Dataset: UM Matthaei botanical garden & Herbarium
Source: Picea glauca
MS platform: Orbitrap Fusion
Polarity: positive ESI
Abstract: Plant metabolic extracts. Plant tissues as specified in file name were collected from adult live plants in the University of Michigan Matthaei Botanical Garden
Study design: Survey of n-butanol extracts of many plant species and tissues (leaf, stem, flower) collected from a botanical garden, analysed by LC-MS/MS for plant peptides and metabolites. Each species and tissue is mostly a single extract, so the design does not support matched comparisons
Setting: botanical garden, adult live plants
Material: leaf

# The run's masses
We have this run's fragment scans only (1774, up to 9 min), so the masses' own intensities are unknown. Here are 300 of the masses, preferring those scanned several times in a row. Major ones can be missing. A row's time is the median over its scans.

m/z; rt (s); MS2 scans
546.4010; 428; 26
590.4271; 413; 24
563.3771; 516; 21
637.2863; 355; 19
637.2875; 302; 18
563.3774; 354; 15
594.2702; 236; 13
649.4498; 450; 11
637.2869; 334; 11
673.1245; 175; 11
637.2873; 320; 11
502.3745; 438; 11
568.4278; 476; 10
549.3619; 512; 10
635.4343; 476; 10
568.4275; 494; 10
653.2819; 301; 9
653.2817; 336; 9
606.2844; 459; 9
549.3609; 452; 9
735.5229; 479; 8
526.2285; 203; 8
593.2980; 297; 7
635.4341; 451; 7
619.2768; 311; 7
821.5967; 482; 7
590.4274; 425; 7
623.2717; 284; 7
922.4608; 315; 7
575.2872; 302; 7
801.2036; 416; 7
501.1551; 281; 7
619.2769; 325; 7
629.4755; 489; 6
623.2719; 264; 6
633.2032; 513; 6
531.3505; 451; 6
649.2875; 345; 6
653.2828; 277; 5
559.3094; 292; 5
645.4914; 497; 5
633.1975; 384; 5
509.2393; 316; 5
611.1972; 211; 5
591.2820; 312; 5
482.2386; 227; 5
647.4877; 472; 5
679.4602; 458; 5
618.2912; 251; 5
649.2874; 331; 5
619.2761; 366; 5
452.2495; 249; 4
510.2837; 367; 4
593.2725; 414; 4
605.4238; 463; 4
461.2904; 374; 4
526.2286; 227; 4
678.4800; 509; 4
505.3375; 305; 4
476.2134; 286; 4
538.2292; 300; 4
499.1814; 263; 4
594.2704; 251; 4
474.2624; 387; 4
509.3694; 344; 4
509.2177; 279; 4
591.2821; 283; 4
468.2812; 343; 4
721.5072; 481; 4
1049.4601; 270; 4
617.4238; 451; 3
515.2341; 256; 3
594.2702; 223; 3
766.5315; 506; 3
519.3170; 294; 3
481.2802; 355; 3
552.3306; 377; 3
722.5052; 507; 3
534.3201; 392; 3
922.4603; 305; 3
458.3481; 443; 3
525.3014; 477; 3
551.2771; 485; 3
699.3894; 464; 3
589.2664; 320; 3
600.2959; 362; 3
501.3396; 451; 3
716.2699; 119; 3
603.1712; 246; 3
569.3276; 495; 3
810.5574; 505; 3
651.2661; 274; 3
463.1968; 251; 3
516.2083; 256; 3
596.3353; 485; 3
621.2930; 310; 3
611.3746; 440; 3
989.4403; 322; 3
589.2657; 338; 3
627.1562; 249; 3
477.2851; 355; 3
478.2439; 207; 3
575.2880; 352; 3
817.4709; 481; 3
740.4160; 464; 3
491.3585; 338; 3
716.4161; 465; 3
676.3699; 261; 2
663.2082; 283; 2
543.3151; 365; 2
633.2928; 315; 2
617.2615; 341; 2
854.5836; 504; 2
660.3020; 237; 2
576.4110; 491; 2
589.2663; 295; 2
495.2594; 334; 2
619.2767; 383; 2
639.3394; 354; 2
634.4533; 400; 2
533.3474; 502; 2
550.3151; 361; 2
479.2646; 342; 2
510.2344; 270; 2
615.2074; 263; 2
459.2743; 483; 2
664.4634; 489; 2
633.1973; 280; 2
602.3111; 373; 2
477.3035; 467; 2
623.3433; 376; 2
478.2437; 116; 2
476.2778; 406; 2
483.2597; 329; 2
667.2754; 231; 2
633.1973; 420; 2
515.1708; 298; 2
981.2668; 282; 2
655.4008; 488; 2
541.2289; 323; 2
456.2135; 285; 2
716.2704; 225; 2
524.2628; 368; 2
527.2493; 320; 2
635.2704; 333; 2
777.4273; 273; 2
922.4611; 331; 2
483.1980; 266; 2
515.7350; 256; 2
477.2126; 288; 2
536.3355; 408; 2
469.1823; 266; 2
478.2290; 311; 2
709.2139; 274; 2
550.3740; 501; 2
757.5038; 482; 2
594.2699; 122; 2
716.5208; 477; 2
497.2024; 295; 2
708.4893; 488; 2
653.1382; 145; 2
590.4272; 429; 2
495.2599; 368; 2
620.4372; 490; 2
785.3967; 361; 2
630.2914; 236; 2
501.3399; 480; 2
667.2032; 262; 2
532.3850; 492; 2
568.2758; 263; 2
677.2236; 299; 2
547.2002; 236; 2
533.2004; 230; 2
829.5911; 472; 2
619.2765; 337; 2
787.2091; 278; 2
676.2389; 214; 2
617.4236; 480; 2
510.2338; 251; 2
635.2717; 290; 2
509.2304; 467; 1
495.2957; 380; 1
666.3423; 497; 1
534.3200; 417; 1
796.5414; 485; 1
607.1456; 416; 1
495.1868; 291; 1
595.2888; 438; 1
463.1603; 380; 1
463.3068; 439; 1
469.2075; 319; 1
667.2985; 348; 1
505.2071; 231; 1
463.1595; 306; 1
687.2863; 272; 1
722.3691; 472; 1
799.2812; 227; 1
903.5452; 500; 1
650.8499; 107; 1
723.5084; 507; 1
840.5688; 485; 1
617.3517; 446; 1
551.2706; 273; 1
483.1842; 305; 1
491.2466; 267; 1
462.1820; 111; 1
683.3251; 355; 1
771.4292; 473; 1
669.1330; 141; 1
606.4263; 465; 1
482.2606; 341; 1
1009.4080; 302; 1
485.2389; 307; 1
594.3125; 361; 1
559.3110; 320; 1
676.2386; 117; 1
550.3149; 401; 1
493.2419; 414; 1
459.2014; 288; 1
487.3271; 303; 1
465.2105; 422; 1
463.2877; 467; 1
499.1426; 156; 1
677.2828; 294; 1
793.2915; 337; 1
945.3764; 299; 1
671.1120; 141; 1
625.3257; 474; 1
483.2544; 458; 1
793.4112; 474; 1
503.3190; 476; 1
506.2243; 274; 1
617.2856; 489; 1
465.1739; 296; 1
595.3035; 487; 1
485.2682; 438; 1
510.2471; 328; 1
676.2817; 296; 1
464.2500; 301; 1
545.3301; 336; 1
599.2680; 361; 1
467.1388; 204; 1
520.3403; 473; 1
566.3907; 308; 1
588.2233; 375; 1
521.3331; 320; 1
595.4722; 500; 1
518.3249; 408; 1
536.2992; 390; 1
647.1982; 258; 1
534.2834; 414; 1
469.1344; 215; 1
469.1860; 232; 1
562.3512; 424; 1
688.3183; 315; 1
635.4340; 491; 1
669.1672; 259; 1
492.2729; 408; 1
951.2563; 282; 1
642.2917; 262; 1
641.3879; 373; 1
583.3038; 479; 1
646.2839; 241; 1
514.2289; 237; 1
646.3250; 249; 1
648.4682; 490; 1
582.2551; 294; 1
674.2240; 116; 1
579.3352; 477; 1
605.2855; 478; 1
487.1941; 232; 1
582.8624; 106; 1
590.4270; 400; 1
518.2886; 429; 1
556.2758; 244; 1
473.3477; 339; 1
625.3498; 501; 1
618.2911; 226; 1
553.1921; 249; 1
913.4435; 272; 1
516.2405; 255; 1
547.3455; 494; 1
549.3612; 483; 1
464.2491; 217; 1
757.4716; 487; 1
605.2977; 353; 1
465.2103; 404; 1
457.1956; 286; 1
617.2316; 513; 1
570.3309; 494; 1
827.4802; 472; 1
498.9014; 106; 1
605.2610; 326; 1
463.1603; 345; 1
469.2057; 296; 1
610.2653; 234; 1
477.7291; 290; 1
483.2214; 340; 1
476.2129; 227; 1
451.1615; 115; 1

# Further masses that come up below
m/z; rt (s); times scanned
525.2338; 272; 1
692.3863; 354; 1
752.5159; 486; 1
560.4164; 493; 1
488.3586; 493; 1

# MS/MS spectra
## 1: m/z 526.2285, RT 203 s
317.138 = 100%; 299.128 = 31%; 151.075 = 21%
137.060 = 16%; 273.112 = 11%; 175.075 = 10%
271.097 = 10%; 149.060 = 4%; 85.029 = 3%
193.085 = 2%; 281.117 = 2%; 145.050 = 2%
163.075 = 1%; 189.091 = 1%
[M+NH4]+ of C25H32O11; a weak lead is 4,7'-Epoxy-3'-methoxy-4',5,9,9'-lignanetetrol 9'-glucoside, COc1cc(C2Oc3c(O)cc(CCCO)cc3C2COC2OC(CO)C(O)C(O)C2O)ccc1O or something close to it. Likely class: 2-arylbenzofuran flavonoids.
Candidates for C25H32O11 [M+NH4]+, with the chance of each: 4,7'-Epoxy-3'-methoxy-4',5,9,9'-lignanetetrol 9'-glucoside, COc1cc(C2Oc3c(O)cc(CCCO)cc3C2COC2OC(CO)C(O)C(O)C2O)ccc1O 0.28; Massonianoside D, COc1cc(C2Oc3c(O)cc(CCCO)cc3C2CO)ccc1OC1OC(CO)C(O)C(O)C1O 0.04; none of these 0.68
Peak assignments: 137.060: C8H9O2+; 151.075: C9H11O2+; 175.075: C11H11O2+; 271.097: C16H15O4+; 273.112: C16H17O4+; 299.128: C18H19O4+; 317.138: C18H21O5+

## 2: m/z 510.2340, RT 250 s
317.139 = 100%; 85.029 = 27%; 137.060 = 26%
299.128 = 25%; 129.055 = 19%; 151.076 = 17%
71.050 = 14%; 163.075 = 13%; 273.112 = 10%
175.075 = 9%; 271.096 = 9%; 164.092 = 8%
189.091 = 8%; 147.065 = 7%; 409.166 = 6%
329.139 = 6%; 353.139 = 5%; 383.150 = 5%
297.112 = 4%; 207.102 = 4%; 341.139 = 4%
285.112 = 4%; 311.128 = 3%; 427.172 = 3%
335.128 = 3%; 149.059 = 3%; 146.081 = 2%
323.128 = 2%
[M+NH4]+ of C25H32O10. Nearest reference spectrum Massonianoside B, COc1cc(C2Oc3c(O)cc(CCCO)cc3C2CO)ccc1OC1OC(C)C(O)C(O)C1O; the fit is partial, so an isomer is as likely.
Peak assignments: 71.050: C4H7O+; 85.029: C4H5O2+; 129.055: C6H9O3+; 137.060: C8H9O2+; 146.081: C6H12NO3+; 147.065: C6H11O4+; 149.059: C9H9O2+; 151.076: C9H11O2+; 163.075: C10H11O2+; 164.092: C6H14NO4+; 175.075: C11H11O2+; 189.091: C12H13O2+; 271.096: C16H15O4+; 273.112: C16H17O4+; 285.112: C17H17O4+; 299.128: C18H19O4+; 317.139: C18H21O5+ loss of C7H15NO5

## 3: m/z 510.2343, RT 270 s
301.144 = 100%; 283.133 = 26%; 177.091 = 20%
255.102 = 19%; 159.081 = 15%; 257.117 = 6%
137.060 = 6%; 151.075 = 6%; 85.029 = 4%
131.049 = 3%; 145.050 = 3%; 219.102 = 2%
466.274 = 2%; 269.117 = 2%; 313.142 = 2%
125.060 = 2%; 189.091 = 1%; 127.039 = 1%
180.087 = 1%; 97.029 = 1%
[M+NH4]+ of C25H32O10; a weak lead is COc1cc(C2Oc3c(OC)cc(CCCO)cc3C2COC2OC(CO)C(O)C2O)ccc1O or something close to it. Likely class: 2-arylbenzofuran flavonoids.
Peak assignments: 85.029: C4H5O2+; 137.060: C8H9O2+; 151.075: C9H11O2+; 159.081: C11H11O+; 177.091: C11H13O2+; 255.102: C16H15O3+; 257.117: C16H17O3+; 283.133: C18H19O3+; 301.144: C18H21O4+

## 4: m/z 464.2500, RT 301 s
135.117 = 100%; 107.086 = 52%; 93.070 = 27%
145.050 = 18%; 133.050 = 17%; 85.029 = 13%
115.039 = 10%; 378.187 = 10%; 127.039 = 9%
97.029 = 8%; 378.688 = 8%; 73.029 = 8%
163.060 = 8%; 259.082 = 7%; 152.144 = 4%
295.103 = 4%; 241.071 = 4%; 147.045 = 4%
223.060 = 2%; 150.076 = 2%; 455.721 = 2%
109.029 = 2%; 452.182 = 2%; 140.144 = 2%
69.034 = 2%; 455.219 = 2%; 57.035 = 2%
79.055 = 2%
[M+NH4]+ of C21H34O10: CC1(C)C2CC=C(COC3OC(COC4OCC(O)(CO)C4O)C(O)C(O)C3O)C1C2, or an isomer much like it.
Candidates for C21H34O10 [M+NH4]+, with the chance of each: CC1(C)C2CC=C(COC3OC(COC4OC(CO)C(O)C4O)C(O)C(O)C3O)C1C2 0.09; CC1(C)C2CC=C(COC3OC(COC4OCC(O)(CO)C4O)C(O)C(O)C3O)C1C2 0.09; CC1(C)C2C=C(COC3OC(COC4OCC(O)(CO)C4O)C(O)C(O)C3O)CC1C2 0.08; CC1(C)C2CC=C(COC3OC(COC4OCC(O)C(O)C4O)C(O)C(O)C3O)C1C2 0.05; none of these 0.69
Peak assignments: 73.029: C3H5O2+; 85.029: C4H5O2+; 93.070: C7H9+; 97.029: C5H5O2+; 107.086: C8H11+; 115.039: C5H7O3+; 127.039: C6H7O3+; 133.050: C5H9O4+; 135.117: C10H15+; 145.050: C6H9O4+; 152.144: C10H18N+; 163.060: C6H11O5+; 259.082: C11H15O7+

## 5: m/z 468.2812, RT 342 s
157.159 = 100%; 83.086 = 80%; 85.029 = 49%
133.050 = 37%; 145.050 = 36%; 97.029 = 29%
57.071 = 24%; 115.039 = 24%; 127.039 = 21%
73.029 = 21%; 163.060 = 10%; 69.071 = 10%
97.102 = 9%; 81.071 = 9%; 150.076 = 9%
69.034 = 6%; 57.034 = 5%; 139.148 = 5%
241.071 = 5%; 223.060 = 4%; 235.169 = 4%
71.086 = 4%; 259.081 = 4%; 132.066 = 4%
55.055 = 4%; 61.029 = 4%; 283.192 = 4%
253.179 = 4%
[M+NH4]+ of C21H38O10; a weak lead is CC(C)=CCCC(C)CCOC1OC(COC2OCC(O)C(O)C2O)C(O)C(O)C1O or something close to it.
Candidates for C21H38O10 [M+NH4]+, with the chance of each: CC(C)=CCCC(C)CCOC1OC(COC2OCC(O)C(O)C2O)C(O)C(O)C1O 0.18; none of these 0.82
Peak assignments: 57.034: C3H5O+; 57.071: C4H9+; 69.034: C4H5O+; 69.071: C5H9+; 71.086: C5H11+; 73.029: C3H5O2+; 81.071: C6H9+; 83.086: C6H11+; 85.029: C4H5O2+; 97.029: C5H5O2+; 97.102: C7H13+; 115.039: C5H7O3+; 127.039: C6H7O3+; 133.050: C5H9O4+; 139.148: C10H19+; 145.050: C6H9O4+; 150.076: C5H12NO4+; 157.159: C10H21O+; 163.060: C6H11O5+; 223.060: C11H11O5+; 235.169: C15H23O2+; 241.071: C11H13O6+

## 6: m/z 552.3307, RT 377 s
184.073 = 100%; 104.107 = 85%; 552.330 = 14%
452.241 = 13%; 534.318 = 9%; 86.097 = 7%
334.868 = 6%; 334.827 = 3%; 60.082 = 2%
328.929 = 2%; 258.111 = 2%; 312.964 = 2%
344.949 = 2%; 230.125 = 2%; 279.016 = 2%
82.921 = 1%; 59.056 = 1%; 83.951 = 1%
A weak lead: LPC 18:2;O2, C26H50NO9P, [M+H]+.
Peak assignments: 86.097: C5H12N+; 104.107: C5H14NO+; 184.073: C5H15NO4P+; 452.241: C20H39NO8P+ loss of C6H12O; 534.318: C26H49NO8P+ loss of H2O; 552.330: precursor

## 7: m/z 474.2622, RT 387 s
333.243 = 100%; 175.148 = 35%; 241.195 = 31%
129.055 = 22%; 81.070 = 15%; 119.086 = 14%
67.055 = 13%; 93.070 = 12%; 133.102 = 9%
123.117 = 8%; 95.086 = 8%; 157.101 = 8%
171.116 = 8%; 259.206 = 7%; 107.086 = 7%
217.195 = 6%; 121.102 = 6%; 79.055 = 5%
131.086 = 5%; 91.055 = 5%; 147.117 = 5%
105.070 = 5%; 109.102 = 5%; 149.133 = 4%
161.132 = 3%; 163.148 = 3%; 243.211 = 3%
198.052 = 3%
LPE 18:4, C23H40NO7P, [M+H]+; lysophosphatidylethanolamine by its class-specific fragments. Double-bond position and branching are not determined.
Peak assignments: 67.055: C5H7+; 79.055: C6H7+; 81.070: C6H9+; 91.055: C7H7+; 93.070: C7H9+; 95.086: C7H11+; 105.070: C8H9+; 107.086: C8H11+; 109.102: C8H13+; 119.086: C9H11+; 121.102: C9H13+; 123.117: C9H15+; 129.055: C6H9O3+; 131.086: C10H11+; 133.102: C10H13+; 147.117: C11H15+; 149.133: C11H17+; 157.101: C12H13+; 171.116: C13H15+; 175.148: C13H19+; 217.195: C16H25+; 241.195: C18H25+; 259.206: C18H27O+; 333.243: C21H33O3+ loss of C2H8NO4P

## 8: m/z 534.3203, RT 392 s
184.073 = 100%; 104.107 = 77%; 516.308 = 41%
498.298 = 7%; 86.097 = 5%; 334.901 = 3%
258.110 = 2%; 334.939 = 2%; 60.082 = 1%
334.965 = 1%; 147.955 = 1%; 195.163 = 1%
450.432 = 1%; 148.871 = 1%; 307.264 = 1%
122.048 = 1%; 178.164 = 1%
Likely the lipid PC 18:2 (C26H48NO8P, [M+H]+).
Peak assignments: 86.097: C5H12N+; 104.107: C5H14NO+; 184.073: C5H15NO4P+; 498.298: C26H45NO6P+ loss of 2 H2O; 516.308: C26H47NO7P+ loss of H2O

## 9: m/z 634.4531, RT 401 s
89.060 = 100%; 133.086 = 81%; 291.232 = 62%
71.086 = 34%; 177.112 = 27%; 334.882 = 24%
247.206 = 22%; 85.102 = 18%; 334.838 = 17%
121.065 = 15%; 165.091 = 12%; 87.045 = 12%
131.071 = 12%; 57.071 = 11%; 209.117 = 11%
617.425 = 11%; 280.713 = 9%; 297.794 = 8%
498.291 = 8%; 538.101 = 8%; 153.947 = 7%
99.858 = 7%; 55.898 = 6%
C33H60O10, [M+NH4]+: Nonoxynol-9 or an isomer (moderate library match). CCCCCCCCCc1ccc(OCCOCCOCCOCCOCCOCCOCCOCCOCCO)cc1.
Peak assignments: 57.071: C4H9+; 71.086: C5H11+; 85.102: C6H13+; 87.045: C4H7O2+; 89.060: C4H9O2+; 121.065: C8H9O+; 131.071: C6H11O3+; 133.086: C6H13O3+; 165.091: C10H13O2+; 177.112: C8H17O4+; 209.117: C12H17O3+; 247.206: C17H27O+; 291.232: C19H31O2+; 617.425: C33H61O10+ loss of NH3

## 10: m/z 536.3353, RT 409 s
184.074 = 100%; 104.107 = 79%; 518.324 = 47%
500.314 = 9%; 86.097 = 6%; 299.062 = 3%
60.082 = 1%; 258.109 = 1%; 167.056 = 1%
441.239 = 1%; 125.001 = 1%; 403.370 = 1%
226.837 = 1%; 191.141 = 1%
A weak lead: LPC 18:2;O, C26H50NO8P, [M+H]+.
Peak assignments: 86.097: C5H12N+; 104.107: C5H14NO+; 184.074: C5H15NO4P+; 500.314: C26H47NO6P+ loss of 2 H2O; 518.324: C26H49NO7P+ loss of H2O

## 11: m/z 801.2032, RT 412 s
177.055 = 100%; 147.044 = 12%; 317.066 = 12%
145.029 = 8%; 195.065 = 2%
[M+H]+ of C41H36O17; a weak lead is COc1cc(C=CC(=O)OCC2OC(Oc3c(-c4ccc(O)c(OC)c4)oc4cc(O)cc(O)c4c3=O)C(O)C(OC(=O)C=Cc3ccc(O)cc3)C2O)ccc1O or something close to it.
Candidates for C41H36O17 [M+H]+, with the chance of each: COc1cc(C=CC(=O)OCC2OC(Oc3c(-c4ccc(O)c(OC)c4)oc4cc(O)cc(O)c4c3=O)C(O)C(OC(=O)C=Cc3ccc(O)cc3)C2O)ccc1O 0.25; none of these 0.75
Peak assignments: 145.029: C9H5O2+; 147.044: C9H7O2+; 177.055: C10H9O3+; 317.066: C16H13O7+

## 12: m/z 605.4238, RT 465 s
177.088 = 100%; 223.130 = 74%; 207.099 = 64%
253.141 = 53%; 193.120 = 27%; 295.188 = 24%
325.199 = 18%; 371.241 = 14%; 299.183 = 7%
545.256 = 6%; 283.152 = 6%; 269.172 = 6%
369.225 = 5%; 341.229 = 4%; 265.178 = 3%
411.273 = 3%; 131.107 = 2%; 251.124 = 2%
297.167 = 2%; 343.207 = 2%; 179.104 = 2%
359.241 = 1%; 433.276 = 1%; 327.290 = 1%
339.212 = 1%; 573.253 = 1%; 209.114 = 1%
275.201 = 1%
[M+Na]+ of C30H62O10; a weak lead is Polidocanol, CCCCCCCCCCCCOCCOCCOCCOCCOCCOCCOCCOCCOCCO or something close to it. This ion alone may not settle the call.
Peak assignments: 269.172: C13H26NaO4+; 299.183: C14H28NaO5+; 371.241: C18H36NaO6+

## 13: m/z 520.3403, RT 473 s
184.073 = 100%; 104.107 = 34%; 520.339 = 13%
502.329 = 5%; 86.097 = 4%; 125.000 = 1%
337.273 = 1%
[M+H]+ of LPC 18:2, C26H50NO7P (rule-based lipid annotation).
Peak assignments: 86.097: C5H12N+; 104.107: C5H14NO+; 184.073: C5H15NO4P+; 502.329: C26H49NO6P+ loss of H2O; 520.339: precursor

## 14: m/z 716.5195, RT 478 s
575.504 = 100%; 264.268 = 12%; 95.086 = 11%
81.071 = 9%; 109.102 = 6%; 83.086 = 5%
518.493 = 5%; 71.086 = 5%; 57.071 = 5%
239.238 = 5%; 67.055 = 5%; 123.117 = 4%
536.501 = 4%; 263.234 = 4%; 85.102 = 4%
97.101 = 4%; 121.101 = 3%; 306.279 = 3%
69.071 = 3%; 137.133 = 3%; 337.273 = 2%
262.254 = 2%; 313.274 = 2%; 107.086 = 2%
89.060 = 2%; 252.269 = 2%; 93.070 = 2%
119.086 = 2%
PE 34:2, C39H74NO8P, [M+H]+; phosphatidylethanolamine by its class-specific fragments.
Peak assignments: 57.071: C4H9+; 67.055: C5H7+; 71.086: C5H11+; 81.071: C6H9+; 83.086: C6H11+; 95.086: C7H11+; 109.102: C8H13+; 123.117: C9H15+; 239.238: C16H31O+; 264.268: C18H34N+; 518.493: C34H64NO2+ loss of C5H11O6P; 575.504: C37H67O4+ loss of C2H8NO4P

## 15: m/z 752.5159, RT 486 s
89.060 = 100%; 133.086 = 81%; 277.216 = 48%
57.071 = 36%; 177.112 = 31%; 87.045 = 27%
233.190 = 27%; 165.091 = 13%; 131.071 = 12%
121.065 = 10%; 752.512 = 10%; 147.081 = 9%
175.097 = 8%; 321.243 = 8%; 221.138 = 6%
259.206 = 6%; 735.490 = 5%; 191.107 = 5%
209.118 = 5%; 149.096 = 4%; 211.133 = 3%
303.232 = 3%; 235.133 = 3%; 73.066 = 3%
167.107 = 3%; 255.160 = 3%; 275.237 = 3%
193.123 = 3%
[M+NH4]+ of C38H70O13, probably CC(C)(C)CC(C)(C)c1ccc(OCCOCCOCCOCCOCCOCCOCCOCCOCCOCCOCCOCCO)cc1.
Candidates for C38H70O13 [M+NH4]+, with the chance of each: CC(C)(C)CC(C)(C)c1ccc(OCCOCCOCCOCCOCCOCCOCCOCCOCCOCCOCCOCCO)cc1 0.74; CCCCCCCCc1ccc(OCCOCCOCCOCCOCCOCCOCCOCCOCCOCCOCCOCCO)cc1 0.04; none of these 0.22
Peak assignments: 57.071: C4H9+ (piece *C(C)(C)C); 87.045: C4H7O2+; 89.060: C4H9O2+ (piece *CCOCCO); 121.065: C8H9O+; 131.071: C6H11O3+; 133.086: C6H13O3+ (piece *CCOCCOCCO); 147.081: C10H11O+; 165.091: C10H13O2+; 175.097: C8H15O4+; 177.112: C8H17O4+ (piece *CCOCCOCCOCCO); 191.107: C12H15O2+; 209.118: C12H17O3+; 221.138: C10H21O5+ (piece *CCOCCOCCOCCOCCO); 233.190: C16H25O+ (piece *CCOc1ccc(C(C)(C)CC(C)(C)C)cc1); 259.206: C18H27O+; 277.216: C18H29O2+ (piece *CCOCCOc1ccc(C(C)(C)CC(C)(C)C)cc1); 321.243: C20H33O3+ (piece *CCOCCOCCOc1ccc(C(C)(C)CC(C)(C)C)cc1); 735.490: C38H71O13+ loss of NH3; 752.512: precursor

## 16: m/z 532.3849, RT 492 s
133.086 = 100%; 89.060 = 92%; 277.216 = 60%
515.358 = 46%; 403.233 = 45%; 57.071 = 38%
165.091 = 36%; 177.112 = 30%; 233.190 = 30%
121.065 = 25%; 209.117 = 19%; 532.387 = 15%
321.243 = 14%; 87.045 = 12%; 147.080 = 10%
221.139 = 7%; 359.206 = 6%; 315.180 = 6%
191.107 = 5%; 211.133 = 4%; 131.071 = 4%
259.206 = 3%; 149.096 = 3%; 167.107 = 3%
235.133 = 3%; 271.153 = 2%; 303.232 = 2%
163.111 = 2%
[M+NH4]+ of C28H50O8, probably CC(C)(C)CC(C)(C)c1ccc(OCCOCCOCCOCCOCCOCCOCCO)cc1. Likely class: Benzene and substituted derivatives.
Candidates for C28H50O8 [M+NH4]+, with the chance of each: CC(C)(C)CC(C)(C)c1ccc(OCCOCCOCCOCCOCCOCCOCCO)cc1 0.79; none of these 0.21
Peak assignments: 57.071: C4H9+ (piece *C(C)(C)C); 87.045: C4H7O2+; 121.065: C8H9O+; 131.071: C6H11O3+; 147.080: C10H11O+; 165.091: C10H13O2+; 191.107: C12H15O2+; 209.117: C12H17O3+; 211.133: C12H19O3+; 233.190: C16H25O+ (piece *CCOc1ccc(C(C)(C)CC(C)(C)C)cc1); 277.216: C18H29O2+ (piece *CCOCCOc1ccc(C(C)(C)CC(C)(C)C)cc1); 315.180: C16H27O6+; 359.206: C18H31O7+ loss of C10H23NO; 403.233: C20H35O8+ (piece *c1ccc(OCCOCCOCCOCCOCCOCCOCCO)cc1); 515.358: C28H51O8+ loss of NH3; 532.387: precursor

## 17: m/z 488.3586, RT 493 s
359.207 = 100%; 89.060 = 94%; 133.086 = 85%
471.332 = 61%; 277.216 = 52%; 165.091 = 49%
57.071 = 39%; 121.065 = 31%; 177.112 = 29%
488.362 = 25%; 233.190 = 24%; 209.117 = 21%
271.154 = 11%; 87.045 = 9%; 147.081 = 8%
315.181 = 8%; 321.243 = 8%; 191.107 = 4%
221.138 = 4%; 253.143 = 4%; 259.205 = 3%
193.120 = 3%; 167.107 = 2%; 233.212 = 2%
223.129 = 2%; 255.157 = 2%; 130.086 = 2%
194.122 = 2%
[M+NH4]+ of C26H46O7, probably CC(C)(C)CC(C)(C)c1ccc(OCCOCCOCCOCCOCCOCCO)cc1.
Candidates for C26H46O7 [M+NH4]+, with the chance of each: CC(C)(C)CC(C)(C)c1ccc(OCCOCCOCCOCCOCCOCCO)cc1 0.78; none of these 0.22
Peak assignments: 57.071: C4H9+ (piece *C(C)(C)C); 87.045: C4H7O2+; 121.065: C8H9O+; 147.081: C10H11O+; 165.091: C10H13O2+; 191.107: C12H15O2+; 209.117: C12H17O3+; 233.190: C16H25O+ (piece *CCOc1ccc(C(C)(C)CC(C)(C)C)cc1); 271.154: C14H23O5+; 315.181: C16H27O6+ loss of C10H23NO; 359.207: C18H31O7+ (piece *c1ccc(OCCOCCOCCOCCOCCOCCO)cc1); 471.332: C26H47O7+ loss of NH3; 488.362: precursor

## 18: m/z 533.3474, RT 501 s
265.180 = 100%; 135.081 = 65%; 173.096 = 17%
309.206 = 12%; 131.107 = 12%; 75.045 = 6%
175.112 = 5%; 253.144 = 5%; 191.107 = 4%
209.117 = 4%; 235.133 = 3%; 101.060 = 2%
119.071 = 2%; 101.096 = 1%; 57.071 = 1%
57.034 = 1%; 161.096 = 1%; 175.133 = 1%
[M+H]+ of C31H48O7, probably CCCCOCCOCC(O)COc1ccc(C(C)(C)c2ccc(OCC(O)COCCCC)cc2)cc1.
Candidates for C31H48O7 [M+H]+, with the chance of each: CCCCOCCOCC(O)COc1ccc(C(C)(C)c2ccc(OCC(O)COCCCC)cc2)cc1 0.74; none of these 0.26
Peak assignments: 75.045: C3H7O2+; 131.107: C7H15O2+; 135.081: C9H11O+; 173.096: C12H13O+; 175.112: C12H15O+; 191.107: C12H15O2+; 253.144: C14H21O4+; 265.180: C16H25O3+ (piece *C(C)(C)c1ccc(OCC(O)COCCCC)cc1); 309.206: C18H29O4+ (piece *C(C)(C)c1ccc(OCC(O)COCCOCCCC)cc1)

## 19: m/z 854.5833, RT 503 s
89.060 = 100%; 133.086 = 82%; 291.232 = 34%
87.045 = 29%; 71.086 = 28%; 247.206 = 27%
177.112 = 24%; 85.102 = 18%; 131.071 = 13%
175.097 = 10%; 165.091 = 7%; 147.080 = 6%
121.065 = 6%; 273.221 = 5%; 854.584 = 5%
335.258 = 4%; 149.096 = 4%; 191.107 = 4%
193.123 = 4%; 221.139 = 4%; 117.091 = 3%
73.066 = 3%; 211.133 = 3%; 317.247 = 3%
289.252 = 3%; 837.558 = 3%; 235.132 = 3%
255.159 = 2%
[M+NH4]+ of C43H80O15; a weak lead is CCCCCCCCCc1ccc(OCCOCCOCCOCCOCCOCCOCCOCCOCCOCCOCCOCCOCCOCCO)cc1 or something close to it.
Candidates for C43H80O15 [M+NH4]+, with the chance of each: CCCCCCCCCc1ccc(OCCOCCOCCOCCOCCOCCOCCOCCOCCOCCOCCOCCOCCOCCO)cc1 0.33; CCC(C)CCC(CC)c1ccc(OCCOCCOCCOCCOCCOCCOCCOCCOCCOCCOCCOCCOCCOCCO)cc1 0.06; CCCCCCC(C)(C)c1ccc(OCCOCCOCCOCCOCCOCCOCCOCCOCCOCCOCCOCCOCCOCCO)cc1 0.04; none of these 0.57
Peak assignments: 71.086: C5H11+; 85.102: C6H13+; 87.045: C4H7O2+; 89.060: C4H9O2+; 121.065: C8H9O+; 131.071: C6H11O3+; 133.086: C6H13O3+; 147.080: C10H11O+; 165.091: C10H13O2+; 175.097: C8H15O4+; 177.112: C8H17O4+; 247.206: C17H27O+; 273.221: C19H29O+; 291.232: C19H31O2+; 335.258: C21H35O3+; 854.584: precursor

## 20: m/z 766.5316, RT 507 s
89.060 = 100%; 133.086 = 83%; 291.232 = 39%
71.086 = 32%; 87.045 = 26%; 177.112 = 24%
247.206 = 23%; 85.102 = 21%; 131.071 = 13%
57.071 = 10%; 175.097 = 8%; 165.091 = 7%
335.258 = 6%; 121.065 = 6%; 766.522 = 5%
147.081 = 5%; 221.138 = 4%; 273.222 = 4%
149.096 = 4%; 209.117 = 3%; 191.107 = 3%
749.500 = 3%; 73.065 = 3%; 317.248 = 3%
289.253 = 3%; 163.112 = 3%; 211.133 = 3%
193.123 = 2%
[M+NH4]+ of C39H72O13; a weak lead is CCCCCCCCCc1ccc(OCCOCCOCCOCCOCCOCCOCCOCCOCCOCCOCCOCCO)cc1 or something close to it.
Candidates for C39H72O13 [M+NH4]+, with the chance of each: CCCCCCCCCc1ccc(OCCOCCOCCOCCOCCOCCOCCOCCOCCOCCOCCOCCO)cc1 0.33; CCCCCCC(C)(C)c1ccc(OCCOCCOCCOCCOCCOCCOCCOCCOCCOCCOCCOCCO)cc1 0.04; none of these 0.63
Peak assignments: 57.071: C4H9+; 71.086: C5H11+; 85.102: C6H13+; 87.045: C4H7O2+; 89.060: C4H9O2+; 121.065: C8H9O+; 131.071: C6H11O3+; 133.086: C6H13O3+; 147.081: C10H11O+; 165.091: C10H13O2+; 175.097: C8H15O4+; 177.112: C8H17O4+; 221.138: C10H21O5+; 247.206: C17H27O+; 273.222: C19H29O+; 291.232: C19H31O2+; 335.258: C21H35O3+

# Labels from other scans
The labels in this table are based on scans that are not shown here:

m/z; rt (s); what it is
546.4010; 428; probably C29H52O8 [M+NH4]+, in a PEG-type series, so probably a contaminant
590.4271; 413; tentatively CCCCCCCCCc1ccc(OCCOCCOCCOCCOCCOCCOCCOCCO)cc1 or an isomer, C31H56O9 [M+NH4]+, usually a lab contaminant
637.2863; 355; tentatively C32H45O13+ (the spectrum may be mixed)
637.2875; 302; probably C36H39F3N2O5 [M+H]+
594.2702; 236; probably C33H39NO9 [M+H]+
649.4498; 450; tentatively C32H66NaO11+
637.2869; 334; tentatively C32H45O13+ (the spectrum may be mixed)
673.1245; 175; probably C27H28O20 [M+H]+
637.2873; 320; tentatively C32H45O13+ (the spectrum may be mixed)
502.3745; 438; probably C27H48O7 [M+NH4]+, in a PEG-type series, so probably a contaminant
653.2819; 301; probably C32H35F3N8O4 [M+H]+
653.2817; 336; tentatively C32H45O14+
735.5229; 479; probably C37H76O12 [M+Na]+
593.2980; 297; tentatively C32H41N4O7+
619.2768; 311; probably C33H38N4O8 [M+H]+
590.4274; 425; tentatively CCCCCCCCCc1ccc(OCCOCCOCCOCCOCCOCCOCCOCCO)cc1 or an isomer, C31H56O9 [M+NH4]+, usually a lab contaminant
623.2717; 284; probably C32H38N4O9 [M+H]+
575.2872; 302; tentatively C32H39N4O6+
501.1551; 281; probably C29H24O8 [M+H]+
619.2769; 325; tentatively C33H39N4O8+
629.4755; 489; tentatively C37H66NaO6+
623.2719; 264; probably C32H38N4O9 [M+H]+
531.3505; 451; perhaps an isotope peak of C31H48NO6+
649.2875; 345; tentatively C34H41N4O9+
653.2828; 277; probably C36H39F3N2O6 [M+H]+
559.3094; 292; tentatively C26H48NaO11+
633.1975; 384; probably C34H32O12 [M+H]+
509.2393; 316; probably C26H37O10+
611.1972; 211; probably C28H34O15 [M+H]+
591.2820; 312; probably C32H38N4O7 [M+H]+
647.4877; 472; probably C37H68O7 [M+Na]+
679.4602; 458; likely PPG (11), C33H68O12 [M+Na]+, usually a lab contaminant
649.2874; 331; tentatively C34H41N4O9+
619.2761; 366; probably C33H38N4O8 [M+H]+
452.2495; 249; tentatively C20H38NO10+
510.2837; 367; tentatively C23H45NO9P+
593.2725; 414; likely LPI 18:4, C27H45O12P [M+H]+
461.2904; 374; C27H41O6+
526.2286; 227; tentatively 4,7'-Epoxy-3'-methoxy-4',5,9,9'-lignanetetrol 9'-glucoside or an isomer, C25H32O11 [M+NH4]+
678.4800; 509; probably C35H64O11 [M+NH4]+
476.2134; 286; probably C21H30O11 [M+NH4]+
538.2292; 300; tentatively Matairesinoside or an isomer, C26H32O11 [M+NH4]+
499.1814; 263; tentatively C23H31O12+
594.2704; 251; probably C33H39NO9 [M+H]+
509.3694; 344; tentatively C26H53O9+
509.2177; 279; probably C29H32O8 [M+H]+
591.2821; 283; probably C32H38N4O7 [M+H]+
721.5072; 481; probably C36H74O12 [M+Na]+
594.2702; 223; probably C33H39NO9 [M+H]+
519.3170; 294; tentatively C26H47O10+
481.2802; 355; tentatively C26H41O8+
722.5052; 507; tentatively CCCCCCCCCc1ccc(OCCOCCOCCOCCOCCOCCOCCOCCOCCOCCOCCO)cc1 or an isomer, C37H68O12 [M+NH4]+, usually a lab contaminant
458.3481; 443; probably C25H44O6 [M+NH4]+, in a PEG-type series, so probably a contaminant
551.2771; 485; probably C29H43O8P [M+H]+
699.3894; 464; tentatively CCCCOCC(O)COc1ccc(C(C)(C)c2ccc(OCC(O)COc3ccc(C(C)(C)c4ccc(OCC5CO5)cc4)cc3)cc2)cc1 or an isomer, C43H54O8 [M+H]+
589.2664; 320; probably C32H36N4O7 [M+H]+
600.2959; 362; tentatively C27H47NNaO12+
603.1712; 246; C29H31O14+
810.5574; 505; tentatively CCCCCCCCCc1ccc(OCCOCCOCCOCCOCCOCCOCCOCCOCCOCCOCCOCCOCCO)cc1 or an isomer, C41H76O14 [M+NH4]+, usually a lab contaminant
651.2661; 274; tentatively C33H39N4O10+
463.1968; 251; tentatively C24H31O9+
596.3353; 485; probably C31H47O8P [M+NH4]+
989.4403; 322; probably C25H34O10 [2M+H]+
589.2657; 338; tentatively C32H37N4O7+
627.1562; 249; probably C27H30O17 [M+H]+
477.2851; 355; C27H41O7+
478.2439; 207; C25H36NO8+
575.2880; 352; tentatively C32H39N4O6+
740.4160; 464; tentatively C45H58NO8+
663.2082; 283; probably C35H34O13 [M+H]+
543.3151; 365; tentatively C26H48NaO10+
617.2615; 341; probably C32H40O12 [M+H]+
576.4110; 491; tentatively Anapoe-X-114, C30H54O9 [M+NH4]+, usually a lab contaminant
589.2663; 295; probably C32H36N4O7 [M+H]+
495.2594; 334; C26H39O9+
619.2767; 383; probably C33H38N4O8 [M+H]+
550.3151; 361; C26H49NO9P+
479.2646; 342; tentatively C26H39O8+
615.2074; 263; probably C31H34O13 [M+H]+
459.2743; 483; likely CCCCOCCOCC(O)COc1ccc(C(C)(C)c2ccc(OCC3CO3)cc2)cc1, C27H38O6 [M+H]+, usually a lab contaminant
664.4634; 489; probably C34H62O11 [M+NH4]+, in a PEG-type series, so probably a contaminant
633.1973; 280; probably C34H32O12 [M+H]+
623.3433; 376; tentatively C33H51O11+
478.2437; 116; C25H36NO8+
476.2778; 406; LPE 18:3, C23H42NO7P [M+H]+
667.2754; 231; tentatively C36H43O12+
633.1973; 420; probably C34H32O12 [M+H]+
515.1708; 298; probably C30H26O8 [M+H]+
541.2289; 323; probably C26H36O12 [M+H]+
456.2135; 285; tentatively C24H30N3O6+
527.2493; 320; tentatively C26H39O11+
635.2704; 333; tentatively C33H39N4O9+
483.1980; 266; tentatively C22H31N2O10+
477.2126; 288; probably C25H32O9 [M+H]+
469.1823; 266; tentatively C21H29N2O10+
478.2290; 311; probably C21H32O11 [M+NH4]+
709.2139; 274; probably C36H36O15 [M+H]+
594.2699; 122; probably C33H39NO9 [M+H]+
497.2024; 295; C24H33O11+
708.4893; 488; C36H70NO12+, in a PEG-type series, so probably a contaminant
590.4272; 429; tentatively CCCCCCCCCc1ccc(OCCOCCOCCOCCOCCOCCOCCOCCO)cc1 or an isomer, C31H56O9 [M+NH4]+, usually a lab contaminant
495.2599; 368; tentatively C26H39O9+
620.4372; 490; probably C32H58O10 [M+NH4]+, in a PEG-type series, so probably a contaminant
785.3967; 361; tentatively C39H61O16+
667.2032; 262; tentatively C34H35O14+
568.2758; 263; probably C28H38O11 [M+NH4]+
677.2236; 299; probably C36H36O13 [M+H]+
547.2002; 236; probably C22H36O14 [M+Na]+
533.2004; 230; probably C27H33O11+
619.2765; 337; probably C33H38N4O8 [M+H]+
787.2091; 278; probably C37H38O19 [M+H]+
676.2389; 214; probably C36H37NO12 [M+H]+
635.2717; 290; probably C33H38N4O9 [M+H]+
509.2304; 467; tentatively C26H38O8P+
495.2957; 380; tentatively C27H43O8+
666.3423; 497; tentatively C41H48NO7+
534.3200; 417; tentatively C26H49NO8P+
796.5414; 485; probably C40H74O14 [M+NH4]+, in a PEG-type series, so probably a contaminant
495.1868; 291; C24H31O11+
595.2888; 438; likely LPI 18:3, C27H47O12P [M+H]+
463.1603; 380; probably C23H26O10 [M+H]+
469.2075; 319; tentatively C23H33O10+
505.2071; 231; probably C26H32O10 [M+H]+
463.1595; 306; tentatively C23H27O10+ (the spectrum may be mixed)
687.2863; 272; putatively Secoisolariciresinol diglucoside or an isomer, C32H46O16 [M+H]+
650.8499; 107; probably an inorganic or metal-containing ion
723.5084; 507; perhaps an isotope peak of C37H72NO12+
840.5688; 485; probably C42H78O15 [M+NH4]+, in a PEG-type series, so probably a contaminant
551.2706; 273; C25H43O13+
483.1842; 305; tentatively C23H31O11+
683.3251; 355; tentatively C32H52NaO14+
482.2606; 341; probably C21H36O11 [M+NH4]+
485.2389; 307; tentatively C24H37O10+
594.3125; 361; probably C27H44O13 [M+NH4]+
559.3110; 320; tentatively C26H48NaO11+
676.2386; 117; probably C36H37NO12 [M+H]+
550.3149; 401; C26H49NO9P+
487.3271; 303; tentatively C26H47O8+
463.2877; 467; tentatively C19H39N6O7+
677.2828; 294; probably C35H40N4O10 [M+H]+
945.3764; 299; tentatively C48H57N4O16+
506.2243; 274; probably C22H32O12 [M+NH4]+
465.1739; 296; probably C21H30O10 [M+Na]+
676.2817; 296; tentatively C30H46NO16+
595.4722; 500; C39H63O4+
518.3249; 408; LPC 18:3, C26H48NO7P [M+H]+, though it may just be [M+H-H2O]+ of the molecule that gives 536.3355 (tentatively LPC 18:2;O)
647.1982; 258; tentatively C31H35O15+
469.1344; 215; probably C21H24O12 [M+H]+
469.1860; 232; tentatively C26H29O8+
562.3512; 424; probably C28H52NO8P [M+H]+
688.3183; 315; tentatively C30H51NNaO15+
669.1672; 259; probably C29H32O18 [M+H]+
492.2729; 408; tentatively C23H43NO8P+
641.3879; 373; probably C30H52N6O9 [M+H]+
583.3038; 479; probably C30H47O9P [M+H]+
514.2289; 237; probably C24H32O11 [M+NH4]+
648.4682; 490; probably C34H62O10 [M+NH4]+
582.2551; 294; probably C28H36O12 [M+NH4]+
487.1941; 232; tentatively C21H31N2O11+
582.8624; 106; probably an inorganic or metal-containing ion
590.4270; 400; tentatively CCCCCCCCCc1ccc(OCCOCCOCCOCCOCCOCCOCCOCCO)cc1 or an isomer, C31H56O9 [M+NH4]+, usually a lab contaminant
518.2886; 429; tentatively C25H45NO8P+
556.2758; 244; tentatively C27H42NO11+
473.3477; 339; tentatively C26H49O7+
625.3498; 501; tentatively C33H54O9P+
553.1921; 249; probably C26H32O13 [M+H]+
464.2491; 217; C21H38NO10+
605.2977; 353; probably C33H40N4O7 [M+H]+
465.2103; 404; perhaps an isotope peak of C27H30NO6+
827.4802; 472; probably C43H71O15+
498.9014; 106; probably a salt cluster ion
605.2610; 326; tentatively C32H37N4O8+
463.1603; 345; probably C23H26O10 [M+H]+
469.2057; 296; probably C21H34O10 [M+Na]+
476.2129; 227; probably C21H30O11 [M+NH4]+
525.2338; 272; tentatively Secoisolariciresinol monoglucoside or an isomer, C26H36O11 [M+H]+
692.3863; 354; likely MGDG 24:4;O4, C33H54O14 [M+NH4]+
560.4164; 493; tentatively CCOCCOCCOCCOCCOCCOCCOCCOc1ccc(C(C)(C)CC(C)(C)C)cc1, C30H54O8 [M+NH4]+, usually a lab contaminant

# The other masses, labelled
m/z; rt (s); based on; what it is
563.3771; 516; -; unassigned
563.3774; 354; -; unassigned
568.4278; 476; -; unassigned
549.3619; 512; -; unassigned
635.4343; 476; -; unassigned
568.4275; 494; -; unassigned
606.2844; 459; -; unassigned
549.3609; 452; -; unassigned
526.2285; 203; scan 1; tentatively 4,7'-Epoxy-3'-methoxy-4',5,9,9'-lignanetetrol 9'-glucoside or an isomer, C25H32O11 [M+NH4]+
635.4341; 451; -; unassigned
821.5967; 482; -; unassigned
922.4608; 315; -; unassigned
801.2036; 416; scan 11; tentatively COc1cc(C=CC(=O)OCC2OC(Oc3c(-c4ccc(O)c(OC)c4)oc4cc(O)cc(O)c4c3=O)C(O)C(OC(=O)C=Cc3ccc(O)cc3)C2O)ccc1O or an isomer, C41H36O17 [M+H]+
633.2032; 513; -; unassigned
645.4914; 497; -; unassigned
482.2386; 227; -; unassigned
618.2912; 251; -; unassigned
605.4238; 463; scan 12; tentatively Polidocanol or an isomer, C30H62O10 [M+Na]+, usually a lab contaminant
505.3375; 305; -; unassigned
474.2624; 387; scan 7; LPE 18:4, C23H40NO7P [M+H]+
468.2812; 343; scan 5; tentatively CC(C)=CCCC(C)CCOC1OC(COC2OCC(O)C(O)C2O)C(O)C(O)C1O or an isomer, C21H38O10 [M+NH4]+
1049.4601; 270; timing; probably [2M+H]+ of the molecule that gives 525.2338 (tentatively Secoisolariciresinol monoglucoside or an isomer)
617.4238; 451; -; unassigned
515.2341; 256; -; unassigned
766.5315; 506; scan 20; tentatively CCCCCCCCCc1ccc(OCCOCCOCCOCCOCCOCCOCCOCCOCCOCCOCCOCCO)cc1 or an isomer, C39H72O13 [M+NH4]+, usually a lab contaminant
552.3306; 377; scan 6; tentatively LPC 18:2;O2, C26H50NO9P [M+H]+
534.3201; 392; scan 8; likely PC 18:2, C26H48NO8P [M+H]+
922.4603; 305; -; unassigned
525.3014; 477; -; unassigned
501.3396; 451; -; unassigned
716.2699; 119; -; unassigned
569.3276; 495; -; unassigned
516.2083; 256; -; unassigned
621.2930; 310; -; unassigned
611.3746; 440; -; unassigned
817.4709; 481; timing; probably [M+K]+ of the molecule that gives 796.5414 (C40H74O14), in a PEG-type series, so probably a contaminant
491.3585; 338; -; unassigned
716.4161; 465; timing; probably [M+NH4]+ of the molecule that gives 699.3894 (C43H54O8)
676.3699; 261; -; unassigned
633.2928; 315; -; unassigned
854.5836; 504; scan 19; tentatively CCCCCCCCCc1ccc(OCCOCCOCCOCCOCCOCCOCCOCCOCCOCCOCCOCCOCCOCCO)cc1 or an isomer, C43H80O15 [M+NH4]+, usually a lab contaminant
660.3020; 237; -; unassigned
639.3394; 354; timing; probably [M+H-2H2O]+ of the molecule that gives 692.3863 (likely MGDG 24:4;O4)
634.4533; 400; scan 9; tentatively Nonoxynol-9 or an isomer, C33H60O10 [M+NH4]+, usually a lab contaminant
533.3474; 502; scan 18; likely CCCCOCCOCC(O)COc1ccc(C(C)(C)c2ccc(OCC(O)COCCCC)cc2)cc1, C31H48O7 [M+H]+, usually a lab contaminant
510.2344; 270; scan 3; tentatively COc1cc(C2Oc3c(OC)cc(CCCO)cc3C2COC2OC(CO)C(O)C2O)ccc1O or an isomer, C25H32O10 [M+NH4]+
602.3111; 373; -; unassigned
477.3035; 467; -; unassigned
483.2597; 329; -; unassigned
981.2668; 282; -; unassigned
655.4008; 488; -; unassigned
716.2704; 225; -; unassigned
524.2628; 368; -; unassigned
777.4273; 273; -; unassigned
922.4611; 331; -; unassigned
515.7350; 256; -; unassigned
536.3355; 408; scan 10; tentatively LPC 18:2;O, C26H50NO8P [M+H]+
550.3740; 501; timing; probably [M+NH4]+ of the molecule that gives 533.3474 (C31H48O7), usually a lab contaminant
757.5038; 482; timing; probably [M+2Na-H]+ of the molecule that gives 735.5229 (C37H76O12)
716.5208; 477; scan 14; PE 34:2, C39H74NO8P [M+H]+
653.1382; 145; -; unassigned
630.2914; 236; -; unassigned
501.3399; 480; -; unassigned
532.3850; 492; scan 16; likely CC(C)(C)CC(C)(C)c1ccc(OCCOCCOCCOCCOCCOCCOCCO)cc1, C28H50O8 [M+NH4]+, usually a lab contaminant
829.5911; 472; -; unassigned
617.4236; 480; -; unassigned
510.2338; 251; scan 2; tentatively Massonianoside B or an isomer, C25H32O10 [M+NH4]+
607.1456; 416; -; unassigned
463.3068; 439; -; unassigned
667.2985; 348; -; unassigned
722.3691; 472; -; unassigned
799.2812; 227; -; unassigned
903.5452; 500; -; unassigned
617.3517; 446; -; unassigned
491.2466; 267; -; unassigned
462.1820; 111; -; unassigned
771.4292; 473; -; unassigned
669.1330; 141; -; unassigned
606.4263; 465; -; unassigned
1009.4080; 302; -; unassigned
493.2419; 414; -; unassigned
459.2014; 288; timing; probably [M+H-H2O]+ of the molecule that gives 477.2126 (C25H32O9)
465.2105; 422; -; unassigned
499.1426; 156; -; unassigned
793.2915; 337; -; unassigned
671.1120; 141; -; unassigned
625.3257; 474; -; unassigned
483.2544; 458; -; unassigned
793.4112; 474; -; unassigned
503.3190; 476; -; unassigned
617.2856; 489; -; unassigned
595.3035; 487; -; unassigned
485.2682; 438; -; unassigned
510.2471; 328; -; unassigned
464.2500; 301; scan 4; CC1(C)C2CC=C(COC3OC(COC4OCC(O)(CO)C4O)C(O)C(O)C3O)C1C2 or an isomer, C21H34O10 [M+NH4]+
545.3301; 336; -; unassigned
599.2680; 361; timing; probably [M+Na]+ of the molecule that gives 594.3125 (C27H44O13)
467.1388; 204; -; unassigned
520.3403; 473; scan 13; LPC 18:2, C26H50NO7P [M+H]+
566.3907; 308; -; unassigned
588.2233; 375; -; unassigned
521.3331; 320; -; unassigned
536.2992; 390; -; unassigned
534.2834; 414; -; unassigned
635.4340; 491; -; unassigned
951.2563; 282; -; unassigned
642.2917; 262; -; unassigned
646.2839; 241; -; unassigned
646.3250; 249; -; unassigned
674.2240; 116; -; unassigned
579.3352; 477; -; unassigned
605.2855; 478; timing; probably [M+Na]+ of the molecule that gives 583.3038 (C30H47O9P)
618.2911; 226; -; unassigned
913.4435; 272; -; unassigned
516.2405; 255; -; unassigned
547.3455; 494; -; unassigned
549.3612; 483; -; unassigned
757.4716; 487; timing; probably [M+Na]+ of the molecule that gives 752.5159 (C38H70O13), usually a lab contaminant
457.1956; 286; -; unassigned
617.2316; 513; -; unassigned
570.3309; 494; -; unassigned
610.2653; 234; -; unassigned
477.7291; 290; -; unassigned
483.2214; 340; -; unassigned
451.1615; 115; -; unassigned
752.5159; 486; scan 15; likely CC(C)(C)CC(C)(C)c1ccc(OCCOCCOCCOCCOCCOCCOCCOCCOCCOCCOCCOCCO)cc1, C38H70O13 [M+NH4]+, usually a lab contaminant
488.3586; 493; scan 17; likely CC(C)(C)CC(C)(C)c1ccc(OCCOCCOCCOCCOCCOCCO)cc1, C26H46O7 [M+NH4]+, usually a lab contaminant

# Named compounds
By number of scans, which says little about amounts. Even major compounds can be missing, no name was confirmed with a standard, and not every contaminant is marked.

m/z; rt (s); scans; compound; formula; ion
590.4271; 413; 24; tentatively CCCCCCCCCc1ccc(OCCOCCOCCOCCOCCOCCOCCOCCO)cc1 or an isomer, usually a lab contaminant; C31H56O9; [M+NH4]+
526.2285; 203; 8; tentatively 4,7'-Epoxy-3'-methoxy-4',5,9,9'-lignanetetrol 9'-glucoside or an isomer; C25H32O11; [M+NH4]+
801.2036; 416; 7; tentatively COc1cc(C=CC(=O)OCC2OC(Oc3c(-c4ccc(O)c(OC)c4)oc4cc(O)cc(O)c4c3=O)C(O)C(OC(=O)C=Cc3ccc(O)cc3)C2O)ccc1O or an isomer; C41H36O17; [M+H]+
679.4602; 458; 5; likely PPG (11), usually a lab contaminant; C33H68O12; [M+Na]+
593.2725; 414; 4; likely LPI 18:4; C27H45O12P; [M+H]+
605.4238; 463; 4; tentatively Polidocanol or an isomer, usually a lab contaminant; C30H62O10; [M+Na]+
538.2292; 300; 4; tentatively Matairesinoside or an isomer; C26H32O11; [M+NH4]+
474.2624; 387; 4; LPE 18:4; C23H40NO7P; [M+H]+
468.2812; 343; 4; tentatively CC(C)=CCCC(C)CCOC1OC(COC2OCC(O)C(O)C2O)C(O)C(O)C1O or an isomer; C21H38O10; [M+NH4]+
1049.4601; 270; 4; tentatively Secoisolariciresinol monoglucoside or an isomer; C26H36O11; probably [2M+H]+
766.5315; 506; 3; tentatively CCCCCCCCCc1ccc(OCCOCCOCCOCCOCCOCCOCCOCCOCCOCCOCCOCCO)cc1 or an isomer, usually a lab contaminant; C39H72O13; [M+NH4]+
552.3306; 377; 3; tentatively LPC 18:2;O2; C26H50NO9P; [M+H]+
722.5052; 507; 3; tentatively CCCCCCCCCc1ccc(OCCOCCOCCOCCOCCOCCOCCOCCOCCOCCOCCO)cc1 or an isomer, usually a lab contaminant; C37H68O12; [M+NH4]+
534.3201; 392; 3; likely PC 18:2; C26H48NO8P; [M+H]+
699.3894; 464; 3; tentatively CCCCOCC(O)COc1ccc(C(C)(C)c2ccc(OCC(O)COc3ccc(C(C)(C)c4ccc(OCC5CO5)cc4)cc3)cc2)cc1 or an isomer; C43H54O8; [M+H]+
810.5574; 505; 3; tentatively CCCCCCCCCc1ccc(OCCOCCOCCOCCOCCOCCOCCOCCOCCOCCOCCOCCOCCO)cc1 or an isomer, usually a lab contaminant; C41H76O14; [M+NH4]+
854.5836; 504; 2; tentatively CCCCCCCCCc1ccc(OCCOCCOCCOCCOCCOCCOCCOCCOCCOCCOCCOCCOCCOCCO)cc1 or an isomer, usually a lab contaminant; C43H80O15; [M+NH4]+
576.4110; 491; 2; tentatively Anapoe-X-114, usually a lab contaminant; C30H54O9; [M+NH4]+
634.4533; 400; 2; tentatively Nonoxynol-9 or an isomer, usually a lab contaminant; C33H60O10; [M+NH4]+
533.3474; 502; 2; likely CCCCOCCOCC(O)COc1ccc(C(C)(C)c2ccc(OCC(O)COCCCC)cc2)cc1, usually a lab contaminant; C31H48O7; [M+H]+
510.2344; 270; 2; tentatively COc1cc(C2Oc3c(OC)cc(CCCO)cc3C2COC2OC(CO)C(O)C2O)ccc1O or an isomer; C25H32O10; [M+NH4]+
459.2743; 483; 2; likely CCCCOCCOCC(O)COc1ccc(C(C)(C)c2ccc(OCC3CO3)cc2)cc1, usually a lab contaminant; C27H38O6; [M+H]+
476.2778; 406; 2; LPE 18:3; C23H42NO7P; [M+H]+
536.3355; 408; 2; tentatively LPC 18:2;O; C26H50NO8P; [M+H]+
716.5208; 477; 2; PE 34:2; C39H74NO8P; [M+H]+
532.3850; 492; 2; likely CC(C)(C)CC(C)(C)c1ccc(OCCOCCOCCOCCOCCOCCOCCO)cc1, usually a lab contaminant; C28H50O8; [M+NH4]+
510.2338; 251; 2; tentatively Massonianoside B or an isomer; C25H32O10; [M+NH4]+
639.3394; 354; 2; likely MGDG 24:4;O4; C33H54O14; probably [M+H-2H2O]+
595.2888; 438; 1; likely LPI 18:3; C27H47O12P; [M+H]+
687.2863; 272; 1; putatively Secoisolariciresinol diglucoside or an isomer; C32H46O16; [M+H]+
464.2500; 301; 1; CC1(C)C2CC=C(COC3OC(COC4OCC(O)(CO)C4O)C(O)C(O)C3O)C1C2 or an isomer; C21H34O10; [M+NH4]+
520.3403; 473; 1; LPC 18:2; C26H50NO7P; [M+H]+
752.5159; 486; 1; likely CC(C)(C)CC(C)(C)c1ccc(OCCOCCOCCOCCOCCOCCOCCOCCOCCOCCOCCOCCO)cc1, usually a lab contaminant; C38H70O13; [M+NH4]+
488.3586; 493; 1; likely CC(C)(C)CC(C)(C)c1ccc(OCCOCCOCCOCCOCCOCCO)cc1, usually a lab contaminant; C26H46O7; [M+NH4]+
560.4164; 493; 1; tentatively CCOCCOCCOCCOCCOCCOCCOCCOc1ccc(C(C)(C)CC(C)(C)C)cc1, usually a lab contaminant; C30H54O8; [M+NH4]+